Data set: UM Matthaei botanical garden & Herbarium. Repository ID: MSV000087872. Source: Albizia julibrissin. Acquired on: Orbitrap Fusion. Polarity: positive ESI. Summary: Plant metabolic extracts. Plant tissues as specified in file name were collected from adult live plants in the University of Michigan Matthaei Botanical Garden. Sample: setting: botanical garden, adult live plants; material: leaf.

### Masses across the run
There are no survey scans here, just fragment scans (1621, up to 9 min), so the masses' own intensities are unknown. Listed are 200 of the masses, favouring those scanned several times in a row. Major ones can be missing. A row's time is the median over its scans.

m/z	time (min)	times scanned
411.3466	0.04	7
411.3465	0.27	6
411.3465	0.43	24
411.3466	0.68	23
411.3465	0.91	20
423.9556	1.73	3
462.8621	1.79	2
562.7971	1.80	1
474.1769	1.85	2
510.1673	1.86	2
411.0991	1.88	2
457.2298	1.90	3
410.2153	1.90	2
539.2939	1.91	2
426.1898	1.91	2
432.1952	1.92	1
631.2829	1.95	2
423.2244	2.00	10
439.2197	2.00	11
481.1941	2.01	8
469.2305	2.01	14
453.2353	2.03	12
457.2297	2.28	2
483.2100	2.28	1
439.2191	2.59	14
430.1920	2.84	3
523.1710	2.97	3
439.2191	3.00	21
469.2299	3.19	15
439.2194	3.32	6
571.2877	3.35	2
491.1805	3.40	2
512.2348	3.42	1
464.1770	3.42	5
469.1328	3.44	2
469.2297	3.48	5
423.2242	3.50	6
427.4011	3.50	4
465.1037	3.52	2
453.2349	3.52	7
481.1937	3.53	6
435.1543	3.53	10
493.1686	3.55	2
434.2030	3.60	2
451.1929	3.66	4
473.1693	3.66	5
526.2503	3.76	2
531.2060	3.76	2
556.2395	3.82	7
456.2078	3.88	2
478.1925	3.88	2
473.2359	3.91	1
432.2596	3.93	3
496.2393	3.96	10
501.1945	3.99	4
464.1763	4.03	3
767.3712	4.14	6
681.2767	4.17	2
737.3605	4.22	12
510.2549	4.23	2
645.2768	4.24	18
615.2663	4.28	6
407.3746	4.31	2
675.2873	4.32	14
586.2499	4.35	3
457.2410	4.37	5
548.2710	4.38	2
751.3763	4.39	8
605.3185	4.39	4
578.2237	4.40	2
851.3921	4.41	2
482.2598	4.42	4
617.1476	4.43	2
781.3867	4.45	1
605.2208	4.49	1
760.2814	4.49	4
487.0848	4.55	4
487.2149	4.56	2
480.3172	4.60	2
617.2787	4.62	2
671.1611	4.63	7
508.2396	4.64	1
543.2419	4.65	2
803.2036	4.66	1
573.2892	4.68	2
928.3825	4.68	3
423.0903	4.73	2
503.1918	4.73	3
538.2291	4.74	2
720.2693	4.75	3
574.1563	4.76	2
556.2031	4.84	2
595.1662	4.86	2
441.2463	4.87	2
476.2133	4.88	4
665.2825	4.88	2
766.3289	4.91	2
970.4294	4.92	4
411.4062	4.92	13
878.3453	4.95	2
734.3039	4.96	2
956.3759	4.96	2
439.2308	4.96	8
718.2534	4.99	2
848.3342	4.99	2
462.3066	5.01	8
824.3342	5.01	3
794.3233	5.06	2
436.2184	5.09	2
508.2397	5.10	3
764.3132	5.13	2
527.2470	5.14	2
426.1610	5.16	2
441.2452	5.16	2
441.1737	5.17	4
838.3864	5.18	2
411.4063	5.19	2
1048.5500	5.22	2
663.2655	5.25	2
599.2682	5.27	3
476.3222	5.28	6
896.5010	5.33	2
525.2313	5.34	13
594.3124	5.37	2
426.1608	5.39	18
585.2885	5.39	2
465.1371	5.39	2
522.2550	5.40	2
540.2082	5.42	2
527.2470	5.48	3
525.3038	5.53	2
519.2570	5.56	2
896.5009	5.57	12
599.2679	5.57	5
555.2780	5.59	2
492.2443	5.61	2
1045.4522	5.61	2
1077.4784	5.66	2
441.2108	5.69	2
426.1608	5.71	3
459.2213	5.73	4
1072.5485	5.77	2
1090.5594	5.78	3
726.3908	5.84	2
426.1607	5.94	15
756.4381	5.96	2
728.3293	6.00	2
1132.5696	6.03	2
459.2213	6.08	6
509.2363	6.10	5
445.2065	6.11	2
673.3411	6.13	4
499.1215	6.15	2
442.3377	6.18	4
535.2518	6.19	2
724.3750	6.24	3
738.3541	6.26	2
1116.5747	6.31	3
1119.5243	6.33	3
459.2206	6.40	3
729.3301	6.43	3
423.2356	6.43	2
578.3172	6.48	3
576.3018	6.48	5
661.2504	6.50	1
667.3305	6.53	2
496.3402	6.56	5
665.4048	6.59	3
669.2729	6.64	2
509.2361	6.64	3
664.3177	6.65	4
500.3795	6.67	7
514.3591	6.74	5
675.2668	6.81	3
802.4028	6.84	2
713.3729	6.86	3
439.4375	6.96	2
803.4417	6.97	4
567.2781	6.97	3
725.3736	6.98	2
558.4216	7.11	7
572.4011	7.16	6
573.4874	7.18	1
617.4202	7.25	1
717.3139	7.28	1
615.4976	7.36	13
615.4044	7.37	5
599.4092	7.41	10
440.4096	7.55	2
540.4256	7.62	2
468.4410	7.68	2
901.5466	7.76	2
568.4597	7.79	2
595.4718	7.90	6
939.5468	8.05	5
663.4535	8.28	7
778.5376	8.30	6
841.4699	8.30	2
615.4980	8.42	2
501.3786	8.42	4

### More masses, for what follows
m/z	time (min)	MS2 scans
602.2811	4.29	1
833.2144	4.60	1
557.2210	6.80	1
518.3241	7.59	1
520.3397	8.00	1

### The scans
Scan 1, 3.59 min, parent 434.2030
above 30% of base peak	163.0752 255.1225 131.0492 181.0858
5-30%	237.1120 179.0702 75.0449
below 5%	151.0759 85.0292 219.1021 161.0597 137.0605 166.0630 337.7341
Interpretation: Tentatively COc1cc(C=CCO)ccc1OC(CO)COC1OC(CO)C(O)C(O)C1O or a related isomer (C19H28O10, [M+NH4]+).
Peaks: 75.0449 C3H7O2+; 85.0292 C4H5O2+; 131.0492 C9H7O+; 151.0759 C9H11O2+; 163.0752 C10H11O2+; 179.0702 C10H11O3+; 181.0858 C10H13O3+; 219.1021 C13H15O3+; 237.1120 C13H17O4+; 255.1225 C13H19O5+
Possible structures for C19H28O10 [M+NH4]+ (probability): COc1cc(C=CCO)ccc1OC(CO)COC1OC(CO)C(O)C(O)C1O (0.28); COc1cc(C=CCOC(CO)COC2OC(CO)C(O)C(O)C2O)ccc1O (0.13); other (0.59)

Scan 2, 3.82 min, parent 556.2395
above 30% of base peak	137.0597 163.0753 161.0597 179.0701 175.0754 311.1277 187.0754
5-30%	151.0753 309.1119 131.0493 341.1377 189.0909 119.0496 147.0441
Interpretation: Tentatively COc1cc(C(OC2OC(CO)C(O)C(O)C2O)C(CO)Oc2ccc(C=CCO)cc2OC)ccc1O or a related isomer (C26H34O12, [M+NH4]+).
Peaks: 119.0496 C8H7O+; 131.0493 C9H7O+; 137.0597 C8H9O2+; 147.0441 C9H7O2+; 151.0753 C9H11O2+; 161.0597 C10H9O2+; 163.0753 C10H11O2+; 175.0754 C11H11O2+; 179.0701 C10H11O3+; 187.0754 C12H11O2+; 189.0909 C12H13O2+

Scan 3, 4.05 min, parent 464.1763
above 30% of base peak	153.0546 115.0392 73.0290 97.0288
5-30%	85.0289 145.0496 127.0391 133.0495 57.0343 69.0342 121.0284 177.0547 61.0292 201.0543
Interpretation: C19H26O12, seen as [M+NH4]+. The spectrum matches Gaultherin, COC(=O)c1ccccc1OC1OC(COC2OCC(O)C(O)C2O)C(O)C(O)C1O (MSI level 2). Isomers are not excluded.
Peaks: 57.0343 C3H5O+; 61.0292 C2H5O2+; 69.0342 C4H5O+; 73.0290 C3H5O2+; 85.0289 C4H5O2+; 97.0288 C5H5O2+; 115.0392 C5H7O3+; 121.0284 C7H5O2+; 127.0391 C6H7O3+; 133.0495 C5H9O4+; 145.0496 C6H9O4+; 153.0546 C8H9O3+

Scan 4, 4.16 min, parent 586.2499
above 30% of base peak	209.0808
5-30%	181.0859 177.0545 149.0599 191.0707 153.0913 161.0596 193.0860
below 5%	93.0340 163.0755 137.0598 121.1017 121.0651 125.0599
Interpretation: Tentatively Citrusin B, COc1cc(C(O)C(CO)Oc2c(OC)cc(C=CCO)cc2OC)ccc1OC1OC(CO)C(O)C(O)C1O or a related isomer (C27H36O13, [M+NH4]+).
Peaks: 93.0340 C6H5O+; 149.0599 C9H9O2+; 153.0913 C9H13O2+; 161.0596 C10H9O2+; 177.0545 C10H9O3+; 181.0859 C10H13O3+; 191.0707 C11H11O3+; 193.0860 C11H13O3+; 209.0808 C11H13O4+
Possible structures for C27H36O13 [M+NH4]+ (probability): Citrusin B, COc1cc(C(O)C(CO)Oc2c(OC)cc(C=CCO)cc2OC)ccc1OC1OC(CO)C(O)C(O)C1O (0.30); Guaiacylglycerol beta-sinapyl ether 7-O-glucoside, COc1cc(C(OC2OC(CO)C(O)C(O)C2O)C(CO)Oc2c(OC)cc(C=CCO)cc2OC)ccc1O (0.11); COc1cc(C(O)C(CO)Oc2c(OC)cc(C=CCOC3OC(CO)C(O)C(O)C3O)cc2OC)ccc1O (0.03); other (0.56)

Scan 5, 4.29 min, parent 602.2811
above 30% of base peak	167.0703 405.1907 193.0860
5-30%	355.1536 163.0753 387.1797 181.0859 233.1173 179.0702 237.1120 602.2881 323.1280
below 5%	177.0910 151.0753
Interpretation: Tentatively COc1cc(CC(CO)C(COC2OC(CO)C(O)C(O)C2O)Cc2cc(OC)c(O)c(OC)c2)cc(OC)c1O or a related isomer (C28H40O13, [M+NH4]+).
Peaks: 151.0753 C9H11O2+; 163.0753 C10H11O2+; 167.0703 C9H11O3+; 177.0910 C11H13O2+; 179.0702 C10H11O3+; 181.0859 C10H13O3+; 193.0860 C11H13O3+; 233.1173 C14H17O3+; 237.1120 C13H17O4+; 323.1280 C20H19O4+; 405.1907 C22H29O7+; 602.2881 C28H44NO13+ (precursor)
Possible structures for C28H40O13 [M+NH4]+ (probability): COc1cc(CC(CO)C(COC2OC(CO)C(O)C(O)C2O)Cc2cc(OC)c(O)c(OC)c2)cc(OC)c1O (0.23); COCC(Cc1cc(OC)c(O)c(OC)c1)C(COC1OC(CO)C(O)C(O)C1O)Cc1cc(O)c(O)c(OC)c1 (0.04); COc1cc(CC(CO)C(CO)Cc2cc(OC)c(OC3OC(CO)C(O)C(O)C3O)c(OC)c2)cc(OC)c1O (0.03); other (0.70)

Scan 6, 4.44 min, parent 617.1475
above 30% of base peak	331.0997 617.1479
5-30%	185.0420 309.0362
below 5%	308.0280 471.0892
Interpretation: [M+Na]+ of C27H30O15; probably kaempferol-3-O-rutinoside, CC1OC(OCC2OC(Oc3c(-c4ccc(O)cc4)oc4cc(O)cc(O)c4c3=O)C(O)C(O)C2O)C(O)C(O)C1O or a near isomer. Class: Flavonoids.
Peaks: 185.0420 C6H10NaO5+; 309.0362 C15H10NaO6+; 331.0997 C12H20NaO9+; 617.1479 C27H30NaO15+ (precursor)

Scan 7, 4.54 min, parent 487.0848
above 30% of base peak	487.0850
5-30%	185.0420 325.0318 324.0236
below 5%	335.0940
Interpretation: Tentatively Hyperoside, O=c1c(OC2OC(CO)C(O)C(O)C2O)c(-c2ccc(O)c(O)c2)oc2cc(O)cc(O)c12 or a related isomer (C21H20O12, [M+Na]+). Class: Flavonoids.
Peaks: 185.0420 C6H10NaO5+; 324.0236 C15H9NaO7+•; 325.0318 C15H10NaO7+; 487.0850 C21H20NaO12+ (precursor)

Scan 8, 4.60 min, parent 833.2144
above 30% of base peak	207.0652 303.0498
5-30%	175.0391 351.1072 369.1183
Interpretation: Tentatively Quercetin 3-(6'''-sinapylglucosyl)(1->2)-galactoside, COc1cc(C=CC(=O)OCC2OC(OC3C(Oc4c(-c5ccc(O)c(O)c5)oc5cc(O)cc(O)c5c4=O)OC(CO)C(O)C3O)C(O)C(O)C2O)cc(OC)c1O or a related isomer (C38H40O21, [M+H]+). Class: Flavonoids.
Peaks: 175.0391 C10H7O3+; 207.0652 C11H11O4+; 303.0498 C15H11O7+; 351.1072 C17H19O8+; 369.1183 C17H21O9+
Possible structures for C38H40O21 [M+H]+ (probability): Quercetin 3-(6'''-sinapylglucosyl)(1->2)-galactoside, COc1cc(C=CC(=O)OCC2OC(OC3C(Oc4c(-c5ccc(O)c(O)c5)oc5cc(O)cc(O)c5c4=O)OC(CO)C(O)C3O)C(O)C(O)C2O)cc(OC)c1O (0.22); COc1cc(C=CC(=O)OC2C(OC3C(Oc4c(-c5ccc(O)c(O)c5)oc5cc(O)cc(O)c5c4=O)OC(CO)C(O)C3O)OC(CO)C(O)C2O)cc(OC)c1O (in silico) (0.04); COc1cc(C=CC(=O)OCC2OC(Oc3c(-c4ccc(O)c(O)c4)oc4cc(O)cc(O)c4c3=O)C(OC3OC(CO)C(O)C(O)C3O)C(O)C2O)cc(OC)c1O (in silico) (0.04); other (0.70)

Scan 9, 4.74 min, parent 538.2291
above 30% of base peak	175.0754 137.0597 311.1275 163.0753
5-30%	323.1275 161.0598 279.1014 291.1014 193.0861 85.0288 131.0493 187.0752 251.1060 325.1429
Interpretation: Tentatively COc1cc(C2Oc3c(OC)cc(C=CCO)cc3C2COC2OC(CO)C(O)C(O)C2O)ccc1O or a related isomer (C26H32O11, [M+NH4]+).
Peaks: 85.0288 C4H5O2+; 131.0493 C9H7O+; 137.0597 C8H9O2+; 161.0598 C10H9O2+; 163.0753 C10H11O2+; 175.0754 C11H11O2+; 187.0752 C12H11O2+; 193.0861 C11H13O3+; 251.1060 C17H15O2+; 279.1014 C18H15O3+; 291.1014 C19H15O3+; 311.1275 C19H19O4+; 325.1429 C20H21O4+

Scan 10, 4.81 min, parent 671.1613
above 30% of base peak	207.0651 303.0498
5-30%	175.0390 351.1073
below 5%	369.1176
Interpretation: Tentatively COc1cc(C=CC(=O)OCC2OC(Oc3c(-c4ccc(O)c(O)c4)oc4cc(O)cc(O)c4c3=O)C(O)C(O)C2O)cc(OC)c1O or a related isomer (C32H30O16, [M+H]+).
Peaks: 175.0390 C10H7O3+; 207.0651 C11H11O4+; 303.0498 C15H11O7+; 351.1073 C17H19O8+
Possible structures for C32H30O16 [M+H]+ (probability): COc1cc(C=CC(=O)OCC2OC(Oc3c(-c4ccc(O)c(O)c4)oc4cc(O)cc(O)c4c3=O)C(O)C(O)C2O)cc(OC)c1O (0.28); COc1cc(C=CC(=O)OCC2OC(Oc3cc(O)c4c(=O)c(O)c(-c5ccc(O)c(O)c5)oc4c3)C(O)C(O)C2O)cc(OC)c1O (in silico) (0.07); COc1cc(C=CC(=O)OCC2OC(Oc3cc4oc(-c5ccc(O)c(O)c5)cc(=O)c4c(O)c3O)C(O)C(O)C2O)cc(OC)c1O (in silico) (0.04); other (0.61)

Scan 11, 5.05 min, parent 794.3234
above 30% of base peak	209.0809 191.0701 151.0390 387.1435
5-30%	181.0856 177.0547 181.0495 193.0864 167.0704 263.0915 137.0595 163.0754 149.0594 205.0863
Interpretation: Tentatively COc1cc(C(O)C(CO)Oc2c(OC)cc(C3OC(c4cc(OC)c(O)c(OC)c4)C4COCC34)cc2OC)ccc1OC1OC(CO)C(O)C(O)C1O or a related isomer (C38H48O17, [M+NH4]+).
Peaks: 137.0595 C8H9O2+; 149.0594 C9H9O2+; 151.0390 C8H7O3+; 163.0754 C10H11O2+; 167.0704 C9H11O3+; 177.0547 C10H9O3+; 181.0495 C9H9O4+; 181.0856 C10H13O3+; 191.0701 C11H11O3+; 193.0864 C11H13O3+; 205.0863 C12H13O3+; 209.0809 C11H13O4+; 263.0915 C14H15O5+; 387.1435 C21H23O7+

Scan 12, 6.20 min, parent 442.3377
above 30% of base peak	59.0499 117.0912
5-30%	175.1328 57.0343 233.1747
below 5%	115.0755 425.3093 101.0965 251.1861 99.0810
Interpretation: Likely PPG (7), CC(O)COC(C)COC(C)COC(C)COC(C)COC(C)COC(C)CO (C21H44O8, [M+NH4]+).
Peaks: 57.0343 C3H5O+; 59.0499 C3H7O+; 115.0755 C6H11O2+; 117.0912 C6H13O2+; 175.1328 C9H19O3+; 233.1747 C12H25O4+
Possible structures for C21H44O8 [M+NH4]+ (probability): PPG (7), CC(O)COC(C)COC(C)COC(C)COC(C)COC(C)COC(C)CO (0.86); CC(O)COCC(C)OCC(C)OCC(C)OCC(C)OCC(C)OCC(C)O (0.03); other (0.11)

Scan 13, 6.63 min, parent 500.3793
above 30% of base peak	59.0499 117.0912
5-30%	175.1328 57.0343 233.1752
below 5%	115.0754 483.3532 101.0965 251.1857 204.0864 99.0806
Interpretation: Likely PPG (8), CC(O)COC(C)COC(C)COC(C)COC(C)COC(C)COC(C)COC(C)CO (C24H50O9, [M+NH4]+).
Peaks: 57.0343 C3H5O+; 59.0499 C3H7O+; 115.0754 C6H11O2+; 117.0912 C6H13O2+; 175.1328 C9H19O3+; 233.1752 C12H25O4+
Possible structures for C24H50O9 [M+NH4]+ (probability): PPG (8), CC(O)COC(C)COC(C)COC(C)COC(C)COC(C)COC(C)COC(C)CO (0.72); CC(O)COC(C)COC(C)COC(C)COCC(C)OCC(C)OCC(C)OCC(C)O (0.06); other (0.22)

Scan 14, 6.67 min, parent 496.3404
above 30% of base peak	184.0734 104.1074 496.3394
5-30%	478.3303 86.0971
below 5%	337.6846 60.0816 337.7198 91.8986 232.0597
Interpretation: [M+H]+ of LPC 16:0, C24H50NO7P (rule-based lipid annotation).
Peaks: 86.0971 C5H12N+; 104.1074 C5H14NO+; 184.0734 C5H15NO4P+; 478.3303 C24H49NO6P+ loss of H2O; 496.3394 C24H51NO7P+ (precursor)

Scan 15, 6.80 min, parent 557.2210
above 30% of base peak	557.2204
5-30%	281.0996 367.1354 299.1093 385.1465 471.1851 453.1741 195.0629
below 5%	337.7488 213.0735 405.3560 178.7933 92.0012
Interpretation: Likely CC(O)CC(=O)OC(C)CC(=O)OC(C)CC(=O)OC(C)CC(=O)OC(C)CC(=O)OC(C)CC(=O)O (C24H38O13, [M+Na]+). Class: Carboxylic acids and derivatives.
Peaks: 195.0629 C8H12NaO4+; 213.0735 C8H14NaO5+; 281.0996 C12H18NaO6+; 299.1093 C12H20NaO7+; 367.1354 C16H24NaO8+; 385.1465 C16H26NaO9+; 453.1741 C20H30NaO10+; 557.2204 C24H38NaO13+ (precursor)
Possible structures for C24H38O13 [M+Na]+ (probability): CC(O)CC(=O)OC(C)CC(=O)OC(C)CC(=O)OC(C)CC(=O)OC(C)CC(=O)OC(C)CC(=O)O (0.79); other (0.21)

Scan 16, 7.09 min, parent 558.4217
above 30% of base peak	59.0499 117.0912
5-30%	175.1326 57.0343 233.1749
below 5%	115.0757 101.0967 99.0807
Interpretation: [M+NH4]+ of C27H56O10: PPG (9), CC(O)COC(C)COC(C)COC(C)COC(C)COC(C)COC(C)COC(C)COC(C)CO.
Peaks: 57.0343 C3H5O+; 59.0499 C3H7O+; 117.0912 C6H13O2+; 175.1326 C9H19O3+; 233.1749 C12H25O4+
Possible structures for C27H56O10 [M+NH4]+ (probability): PPG (9), CC(O)COC(C)COC(C)COC(C)COC(C)COC(C)COC(C)COC(C)COC(C)CO (0.97); other (0.03)

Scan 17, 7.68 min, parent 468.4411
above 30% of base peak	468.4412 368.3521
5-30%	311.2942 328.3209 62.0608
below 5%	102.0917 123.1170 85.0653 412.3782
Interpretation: [M+H]+ of C29H57NO3; probably CCCCCCCCCCCCCCCCCC(=O)OCCN1C(C)(C)CC(O)CC1(C)C or a near isomer.
Peaks: 62.0608 C2H8NO+; 85.0653 C5H9O+; 102.0917 C5H12NO+; 123.1170 C9H15+; 311.2942 C20H39O2+; 328.3209 C20H42NO2+; 368.3521 C23H46NO2+; 468.4412 C29H58NO3+ (precursor)

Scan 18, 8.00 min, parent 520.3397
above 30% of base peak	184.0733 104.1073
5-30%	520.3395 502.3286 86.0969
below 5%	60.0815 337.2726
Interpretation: Lipid: LPC 18:2 (C26H50NO7P, [M+H]+).
Peaks: 86.0969 C5H12N+; 104.1073 C5H14NO+; 184.0733 C5H15NO4P+; 502.3286 C26H49NO6P+ loss of H2O; 520.3395 C26H51NO7P+ (precursor)

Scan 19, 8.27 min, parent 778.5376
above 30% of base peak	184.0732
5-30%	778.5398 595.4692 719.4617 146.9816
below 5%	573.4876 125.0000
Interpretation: Lipid PC 36:6 (C44H76NO8P, [M+H]+); chains and positions are not fixed.
Peaks: 184.0732 C5H15NO4P+; 595.4692 C32H68O7P+; 778.5398 C44H77NO8P+ (precursor)

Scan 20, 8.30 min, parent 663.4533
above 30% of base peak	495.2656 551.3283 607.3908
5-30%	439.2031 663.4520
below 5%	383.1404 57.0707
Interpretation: Putatively Tris(2,4-di-tert-butylphenyl)phosphate (C42H63O4P, [M+H]+): CC(C)(C)c1ccc(OP(=O)(Oc2ccc(C(C)(C)C)cc2C(C)(C)C)Oc2ccc(C(C)(C)C)cc2C(C)(C)C)c(C(C)(C)C)c1.
Peaks: 383.1404 C22H24O4P+; 439.2031 C26H32O4P+; 495.2656 C30H40O4P+; 551.3283 C34H48O4P+; 607.3908 C38H56O4P+ loss of C4H8; 663.4520 C42H64O4P+ (precursor)

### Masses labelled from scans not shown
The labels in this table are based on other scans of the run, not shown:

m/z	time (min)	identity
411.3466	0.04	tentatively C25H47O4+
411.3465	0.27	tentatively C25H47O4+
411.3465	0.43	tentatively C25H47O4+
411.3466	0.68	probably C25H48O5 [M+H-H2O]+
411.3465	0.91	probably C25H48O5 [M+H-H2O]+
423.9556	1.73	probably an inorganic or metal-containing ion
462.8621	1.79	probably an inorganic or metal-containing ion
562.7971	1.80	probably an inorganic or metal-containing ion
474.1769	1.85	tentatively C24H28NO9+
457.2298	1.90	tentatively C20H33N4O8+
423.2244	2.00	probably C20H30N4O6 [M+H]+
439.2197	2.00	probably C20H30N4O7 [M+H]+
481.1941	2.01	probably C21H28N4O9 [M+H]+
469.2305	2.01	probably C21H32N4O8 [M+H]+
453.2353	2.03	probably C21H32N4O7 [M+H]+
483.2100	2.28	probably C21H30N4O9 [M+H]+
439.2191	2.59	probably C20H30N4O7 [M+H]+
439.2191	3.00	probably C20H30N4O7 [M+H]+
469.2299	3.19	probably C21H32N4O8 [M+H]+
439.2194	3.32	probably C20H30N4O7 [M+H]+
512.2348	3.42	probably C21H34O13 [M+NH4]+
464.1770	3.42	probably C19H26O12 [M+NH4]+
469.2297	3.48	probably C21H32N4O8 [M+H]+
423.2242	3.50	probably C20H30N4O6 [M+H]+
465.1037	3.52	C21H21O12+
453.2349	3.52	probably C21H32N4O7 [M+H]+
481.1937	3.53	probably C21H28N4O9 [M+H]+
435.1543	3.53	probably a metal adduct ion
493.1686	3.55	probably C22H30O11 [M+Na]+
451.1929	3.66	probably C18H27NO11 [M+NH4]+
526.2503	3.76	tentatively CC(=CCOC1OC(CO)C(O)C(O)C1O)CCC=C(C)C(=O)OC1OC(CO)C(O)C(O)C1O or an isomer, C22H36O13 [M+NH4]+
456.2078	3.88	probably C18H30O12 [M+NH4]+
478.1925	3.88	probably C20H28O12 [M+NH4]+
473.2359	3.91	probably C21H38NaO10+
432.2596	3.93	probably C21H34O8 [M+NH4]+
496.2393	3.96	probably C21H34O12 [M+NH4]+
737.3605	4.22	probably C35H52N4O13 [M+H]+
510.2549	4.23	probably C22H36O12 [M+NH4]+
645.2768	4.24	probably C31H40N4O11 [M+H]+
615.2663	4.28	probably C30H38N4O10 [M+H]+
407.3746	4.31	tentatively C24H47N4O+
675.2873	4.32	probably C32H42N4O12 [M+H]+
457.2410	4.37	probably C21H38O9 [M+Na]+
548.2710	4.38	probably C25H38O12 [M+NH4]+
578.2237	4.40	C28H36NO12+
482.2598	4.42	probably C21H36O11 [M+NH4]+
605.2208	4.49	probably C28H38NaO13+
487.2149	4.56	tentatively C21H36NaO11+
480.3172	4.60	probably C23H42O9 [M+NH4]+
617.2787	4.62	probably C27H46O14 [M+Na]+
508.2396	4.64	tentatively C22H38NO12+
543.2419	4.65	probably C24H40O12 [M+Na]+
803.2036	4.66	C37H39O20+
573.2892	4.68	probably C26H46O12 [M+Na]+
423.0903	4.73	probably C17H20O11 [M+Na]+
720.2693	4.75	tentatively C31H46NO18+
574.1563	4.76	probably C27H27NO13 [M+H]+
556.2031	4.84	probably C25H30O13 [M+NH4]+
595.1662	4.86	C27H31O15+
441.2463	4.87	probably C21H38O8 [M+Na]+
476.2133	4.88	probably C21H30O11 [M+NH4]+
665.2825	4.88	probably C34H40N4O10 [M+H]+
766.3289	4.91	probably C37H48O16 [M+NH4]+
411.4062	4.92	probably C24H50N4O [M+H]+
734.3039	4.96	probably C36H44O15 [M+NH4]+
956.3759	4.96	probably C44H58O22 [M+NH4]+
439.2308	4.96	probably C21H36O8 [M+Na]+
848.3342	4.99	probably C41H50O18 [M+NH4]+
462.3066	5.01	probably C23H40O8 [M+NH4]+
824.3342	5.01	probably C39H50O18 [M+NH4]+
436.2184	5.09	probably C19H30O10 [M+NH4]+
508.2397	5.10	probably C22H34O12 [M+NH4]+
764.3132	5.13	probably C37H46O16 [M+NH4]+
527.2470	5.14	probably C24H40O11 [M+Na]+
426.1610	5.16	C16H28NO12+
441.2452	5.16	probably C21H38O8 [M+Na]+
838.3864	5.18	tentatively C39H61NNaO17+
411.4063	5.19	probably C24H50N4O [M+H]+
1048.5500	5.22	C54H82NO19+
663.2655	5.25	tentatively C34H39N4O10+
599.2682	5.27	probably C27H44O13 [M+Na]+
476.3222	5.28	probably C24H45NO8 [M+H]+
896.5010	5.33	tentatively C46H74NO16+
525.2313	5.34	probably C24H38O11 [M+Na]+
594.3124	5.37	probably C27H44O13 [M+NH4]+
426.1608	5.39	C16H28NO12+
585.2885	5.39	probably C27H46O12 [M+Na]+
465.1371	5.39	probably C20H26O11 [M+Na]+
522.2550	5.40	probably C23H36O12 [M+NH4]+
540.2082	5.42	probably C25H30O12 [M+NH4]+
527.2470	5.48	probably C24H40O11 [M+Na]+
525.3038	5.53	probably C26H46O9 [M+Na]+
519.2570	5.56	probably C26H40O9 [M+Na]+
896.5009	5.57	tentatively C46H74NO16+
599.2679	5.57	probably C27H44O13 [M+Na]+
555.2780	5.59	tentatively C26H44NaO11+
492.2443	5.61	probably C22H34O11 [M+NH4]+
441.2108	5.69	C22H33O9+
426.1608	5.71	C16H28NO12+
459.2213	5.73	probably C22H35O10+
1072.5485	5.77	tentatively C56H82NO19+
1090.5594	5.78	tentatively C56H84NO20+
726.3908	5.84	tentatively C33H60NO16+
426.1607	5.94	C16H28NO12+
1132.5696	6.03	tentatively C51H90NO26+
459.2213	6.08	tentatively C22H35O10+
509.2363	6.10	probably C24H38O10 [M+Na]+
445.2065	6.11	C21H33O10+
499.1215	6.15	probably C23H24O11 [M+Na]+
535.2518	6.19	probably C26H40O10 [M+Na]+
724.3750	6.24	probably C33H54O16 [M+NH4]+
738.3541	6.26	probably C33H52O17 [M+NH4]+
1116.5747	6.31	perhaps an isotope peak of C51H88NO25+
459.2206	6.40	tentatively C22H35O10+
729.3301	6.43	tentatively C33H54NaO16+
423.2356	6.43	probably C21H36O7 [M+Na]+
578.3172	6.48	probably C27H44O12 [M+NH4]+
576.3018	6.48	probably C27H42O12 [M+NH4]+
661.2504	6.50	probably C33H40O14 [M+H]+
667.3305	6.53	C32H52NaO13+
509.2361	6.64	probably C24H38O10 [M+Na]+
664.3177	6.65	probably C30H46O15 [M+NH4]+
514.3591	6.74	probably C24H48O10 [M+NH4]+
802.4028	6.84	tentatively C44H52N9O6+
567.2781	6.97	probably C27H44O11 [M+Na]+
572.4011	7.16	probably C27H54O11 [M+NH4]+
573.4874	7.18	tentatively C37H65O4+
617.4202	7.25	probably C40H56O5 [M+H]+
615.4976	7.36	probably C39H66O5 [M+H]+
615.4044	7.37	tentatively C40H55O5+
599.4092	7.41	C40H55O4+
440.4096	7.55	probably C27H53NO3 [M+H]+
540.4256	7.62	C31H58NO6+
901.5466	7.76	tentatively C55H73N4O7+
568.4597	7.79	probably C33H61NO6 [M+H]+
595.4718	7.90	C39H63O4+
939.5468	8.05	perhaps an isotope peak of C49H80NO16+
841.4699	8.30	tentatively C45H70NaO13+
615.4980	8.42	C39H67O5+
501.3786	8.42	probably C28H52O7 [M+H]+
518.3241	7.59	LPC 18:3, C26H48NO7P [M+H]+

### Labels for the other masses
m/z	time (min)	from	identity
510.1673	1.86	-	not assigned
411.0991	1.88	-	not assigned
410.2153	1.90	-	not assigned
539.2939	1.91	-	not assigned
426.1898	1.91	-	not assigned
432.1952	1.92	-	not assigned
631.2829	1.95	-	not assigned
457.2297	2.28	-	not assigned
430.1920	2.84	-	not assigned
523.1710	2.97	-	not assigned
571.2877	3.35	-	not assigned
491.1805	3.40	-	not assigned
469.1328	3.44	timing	probably [M+Na]+ of the molecule that gives 464.1770 (C19H26O12)
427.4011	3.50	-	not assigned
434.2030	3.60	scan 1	tentatively COc1cc(C=CCO)ccc1OC(CO)COC1OC(CO)C(O)C(O)C1O or an isomer, C19H28O10 [M+NH4]+
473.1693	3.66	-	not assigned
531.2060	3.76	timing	probably [M+Na]+ of the molecule that gives 526.2503 (C22H36O13)
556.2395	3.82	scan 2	tentatively COc1cc(C(OC2OC(CO)C(O)C(O)C2O)C(CO)Oc2ccc(C=CCO)cc2OC)ccc1O or an isomer, C26H34O12 [M+NH4]+
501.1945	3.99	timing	probably [M+Na]+ of the molecule that gives 496.2393 (C21H34O12)
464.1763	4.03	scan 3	putatively Gaultherin or an isomer, C19H26O12 [M+NH4]+
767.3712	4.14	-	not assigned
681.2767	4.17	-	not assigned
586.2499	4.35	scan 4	tentatively Citrusin B or an isomer, C27H36O13 [M+NH4]+
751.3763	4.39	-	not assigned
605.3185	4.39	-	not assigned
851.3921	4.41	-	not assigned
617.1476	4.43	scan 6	likely kaempferol-3-O-rutinoside or an isomer, C27H30O15 [M+Na]+
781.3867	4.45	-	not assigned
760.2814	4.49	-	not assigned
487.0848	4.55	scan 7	tentatively Hyperoside or an isomer, C21H20O12 [M+Na]+
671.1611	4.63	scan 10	tentatively COc1cc(C=CC(=O)OCC2OC(Oc3c(-c4ccc(O)c(O)c4)oc4cc(O)cc(O)c4c3=O)C(O)C(O)C2O)cc(OC)c1O or an isomer, C32H30O16 [M+H]+
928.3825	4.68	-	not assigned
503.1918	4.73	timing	probably [M+H-H2O]+ of the molecule that gives 538.2291 (C26H32O11)
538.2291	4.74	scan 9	tentatively COc1cc(C2Oc3c(OC)cc(C=CCO)cc3C2COC2OC(CO)C(O)C(O)C2O)ccc1O or an isomer, C26H32O11 [M+NH4]+
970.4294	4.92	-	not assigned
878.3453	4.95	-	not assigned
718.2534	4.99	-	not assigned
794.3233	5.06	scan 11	tentatively COc1cc(C(O)C(CO)Oc2c(OC)cc(C3OC(c4cc(OC)c(O)c(OC)c4)C4COCC34)cc2OC)ccc1OC1OC(CO)C(O)C(O)C1O or an isomer, C38H48O17 [M+NH4]+
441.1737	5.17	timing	probably [M+Na]+ of the molecule that gives 436.2184 (C19H30O10)
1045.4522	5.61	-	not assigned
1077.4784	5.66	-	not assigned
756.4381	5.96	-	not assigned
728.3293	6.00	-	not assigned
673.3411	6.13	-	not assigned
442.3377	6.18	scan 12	likely PPG (7), C21H44O8 [M+NH4]+, usually a lab contaminant
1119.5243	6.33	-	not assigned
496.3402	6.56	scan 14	LPC 16:0, C24H50NO7P [M+H]+
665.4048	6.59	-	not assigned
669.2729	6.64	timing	probably [M+Na]+ of the molecule that gives 664.3177 (C30H46O15)
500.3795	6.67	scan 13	likely PPG (8), C24H50O9 [M+NH4]+, usually a lab contaminant
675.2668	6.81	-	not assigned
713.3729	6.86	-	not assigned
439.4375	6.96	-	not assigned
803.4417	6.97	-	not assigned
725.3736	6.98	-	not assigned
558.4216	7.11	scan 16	PPG (9), C27H56O10 [M+NH4]+, usually a lab contaminant
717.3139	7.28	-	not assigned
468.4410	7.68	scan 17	likely CCCCCCCCCCCCCCCCCC(=O)OCCN1C(C)(C)CC(O)CC1(C)C or an isomer, C29H57NO3 [M+H]+, usually a lab contaminant
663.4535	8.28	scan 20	putatively Tris(2,4-di-tert-butylphenyl)phosphate, C42H63O4P [M+H]+, usually a lab contaminant
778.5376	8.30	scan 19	PC 36:6, C44H76NO8P [M+H]+
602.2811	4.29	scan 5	tentatively COc1cc(CC(CO)C(COC2OC(CO)C(O)C(O)C2O)Cc2cc(OC)c(O)c(OC)c2)cc(OC)c1O or an isomer, C28H40O13 [M+NH4]+
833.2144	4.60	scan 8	tentatively Quercetin 3-(6'''-sinapylglucosyl)(1->2)-galactoside or an isomer, C38H40O21 [M+H]+
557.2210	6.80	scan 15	likely CC(O)CC(=O)OC(C)CC(=O)OC(C)CC(=O)OC(C)CC(=O)OC(C)CC(=O)OC(C)CC(=O)O, C24H38O13 [M+Na]+, usually a lab contaminant
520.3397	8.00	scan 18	LPC 18:2, C26H50NO7P [M+H]+

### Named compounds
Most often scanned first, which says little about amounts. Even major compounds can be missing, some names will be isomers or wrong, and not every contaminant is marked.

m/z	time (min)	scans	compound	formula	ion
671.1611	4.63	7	tentatively COc1cc(C=CC(=O)OCC2OC(Oc3c(-c4ccc(O)c(O)c4)oc4cc(O)cc(O)c4c3=O)C(O)C(O)C2O)cc(OC)c1O or an isomer	C32H30O16	[M+H]+
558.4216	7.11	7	PPG (9), usually a lab contaminant	C27H56O10	[M+NH4]+
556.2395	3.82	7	tentatively COc1cc(C(OC2OC(CO)C(O)C(O)C2O)C(CO)Oc2ccc(C=CCO)cc2OC)ccc1O or an isomer	C26H34O12	[M+NH4]+
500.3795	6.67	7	likely PPG (8), usually a lab contaminant	C24H50O9	[M+NH4]+
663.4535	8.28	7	putatively Tris(2,4-di-tert-butylphenyl)phosphate, usually a lab contaminant	C42H63O4P	[M+H]+
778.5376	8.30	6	PC 36:6	C44H76NO8P	[M+H]+
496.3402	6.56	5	LPC 16:0	C24H50NO7P	[M+H]+
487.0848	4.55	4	tentatively Hyperoside or an isomer	C21H20O12	[M+Na]+
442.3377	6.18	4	likely PPG (7), usually a lab contaminant	C21H44O8	[M+NH4]+
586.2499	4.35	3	tentatively Citrusin B or an isomer	C27H36O13	[M+NH4]+
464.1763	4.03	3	putatively Gaultherin or an isomer	C19H26O12	[M+NH4]+
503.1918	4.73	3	tentatively COc1cc(C2Oc3c(OC)cc(C=CCO)cc3C2COC2OC(CO)C(O)C(O)C2O)ccc1O or an isomer	C26H32O11	probably [M+H-H2O]+
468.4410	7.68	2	likely CCCCCCCCCCCCCCCCCC(=O)OCCN1C(C)(C)CC(O)CC1(C)C or an isomer, usually a lab contaminant	C29H57NO3	[M+H]+
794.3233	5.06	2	tentatively COc1cc(C(O)C(CO)Oc2c(OC)cc(C3OC(c4cc(OC)c(O)c(OC)c4)C4COCC34)cc2OC)ccc1OC1OC(CO)C(O)C(O)C1O or an isomer	C38H48O17	[M+NH4]+
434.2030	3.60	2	tentatively COc1cc(C=CCO)ccc1OC(CO)COC1OC(CO)C(O)C(O)C1O or an isomer	C19H28O10	[M+NH4]+
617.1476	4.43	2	likely kaempferol-3-O-rutinoside or an isomer	C27H30O15	[M+Na]+
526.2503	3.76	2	tentatively CC(=CCOC1OC(CO)C(O)C(O)C1O)CCC=C(C)C(=O)OC1OC(CO)C(O)C(O)C1O or an isomer	C22H36O13	[M+NH4]+
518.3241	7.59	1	LPC 18:3	C26H48NO7P	[M+H]+
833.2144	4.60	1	tentatively Quercetin 3-(6'''-sinapylglucosyl)(1->2)-galactoside or an isomer	C38H40O21	[M+H]+
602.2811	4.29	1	tentatively COc1cc(CC(CO)C(COC2OC(CO)C(O)C(O)C2O)Cc2cc(OC)c(O)c(OC)c2)cc(OC)c1O or an isomer	C28H40O13	[M+NH4]+
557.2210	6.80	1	likely CC(O)CC(=O)OC(C)CC(=O)OC(C)CC(=O)OC(C)CC(=O)OC(C)CC(=O)OC(C)CC(=O)O, usually a lab contaminant	C24H38O13	[M+Na]+
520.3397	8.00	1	LPC 18:2	C26H50NO7P	[M+H]+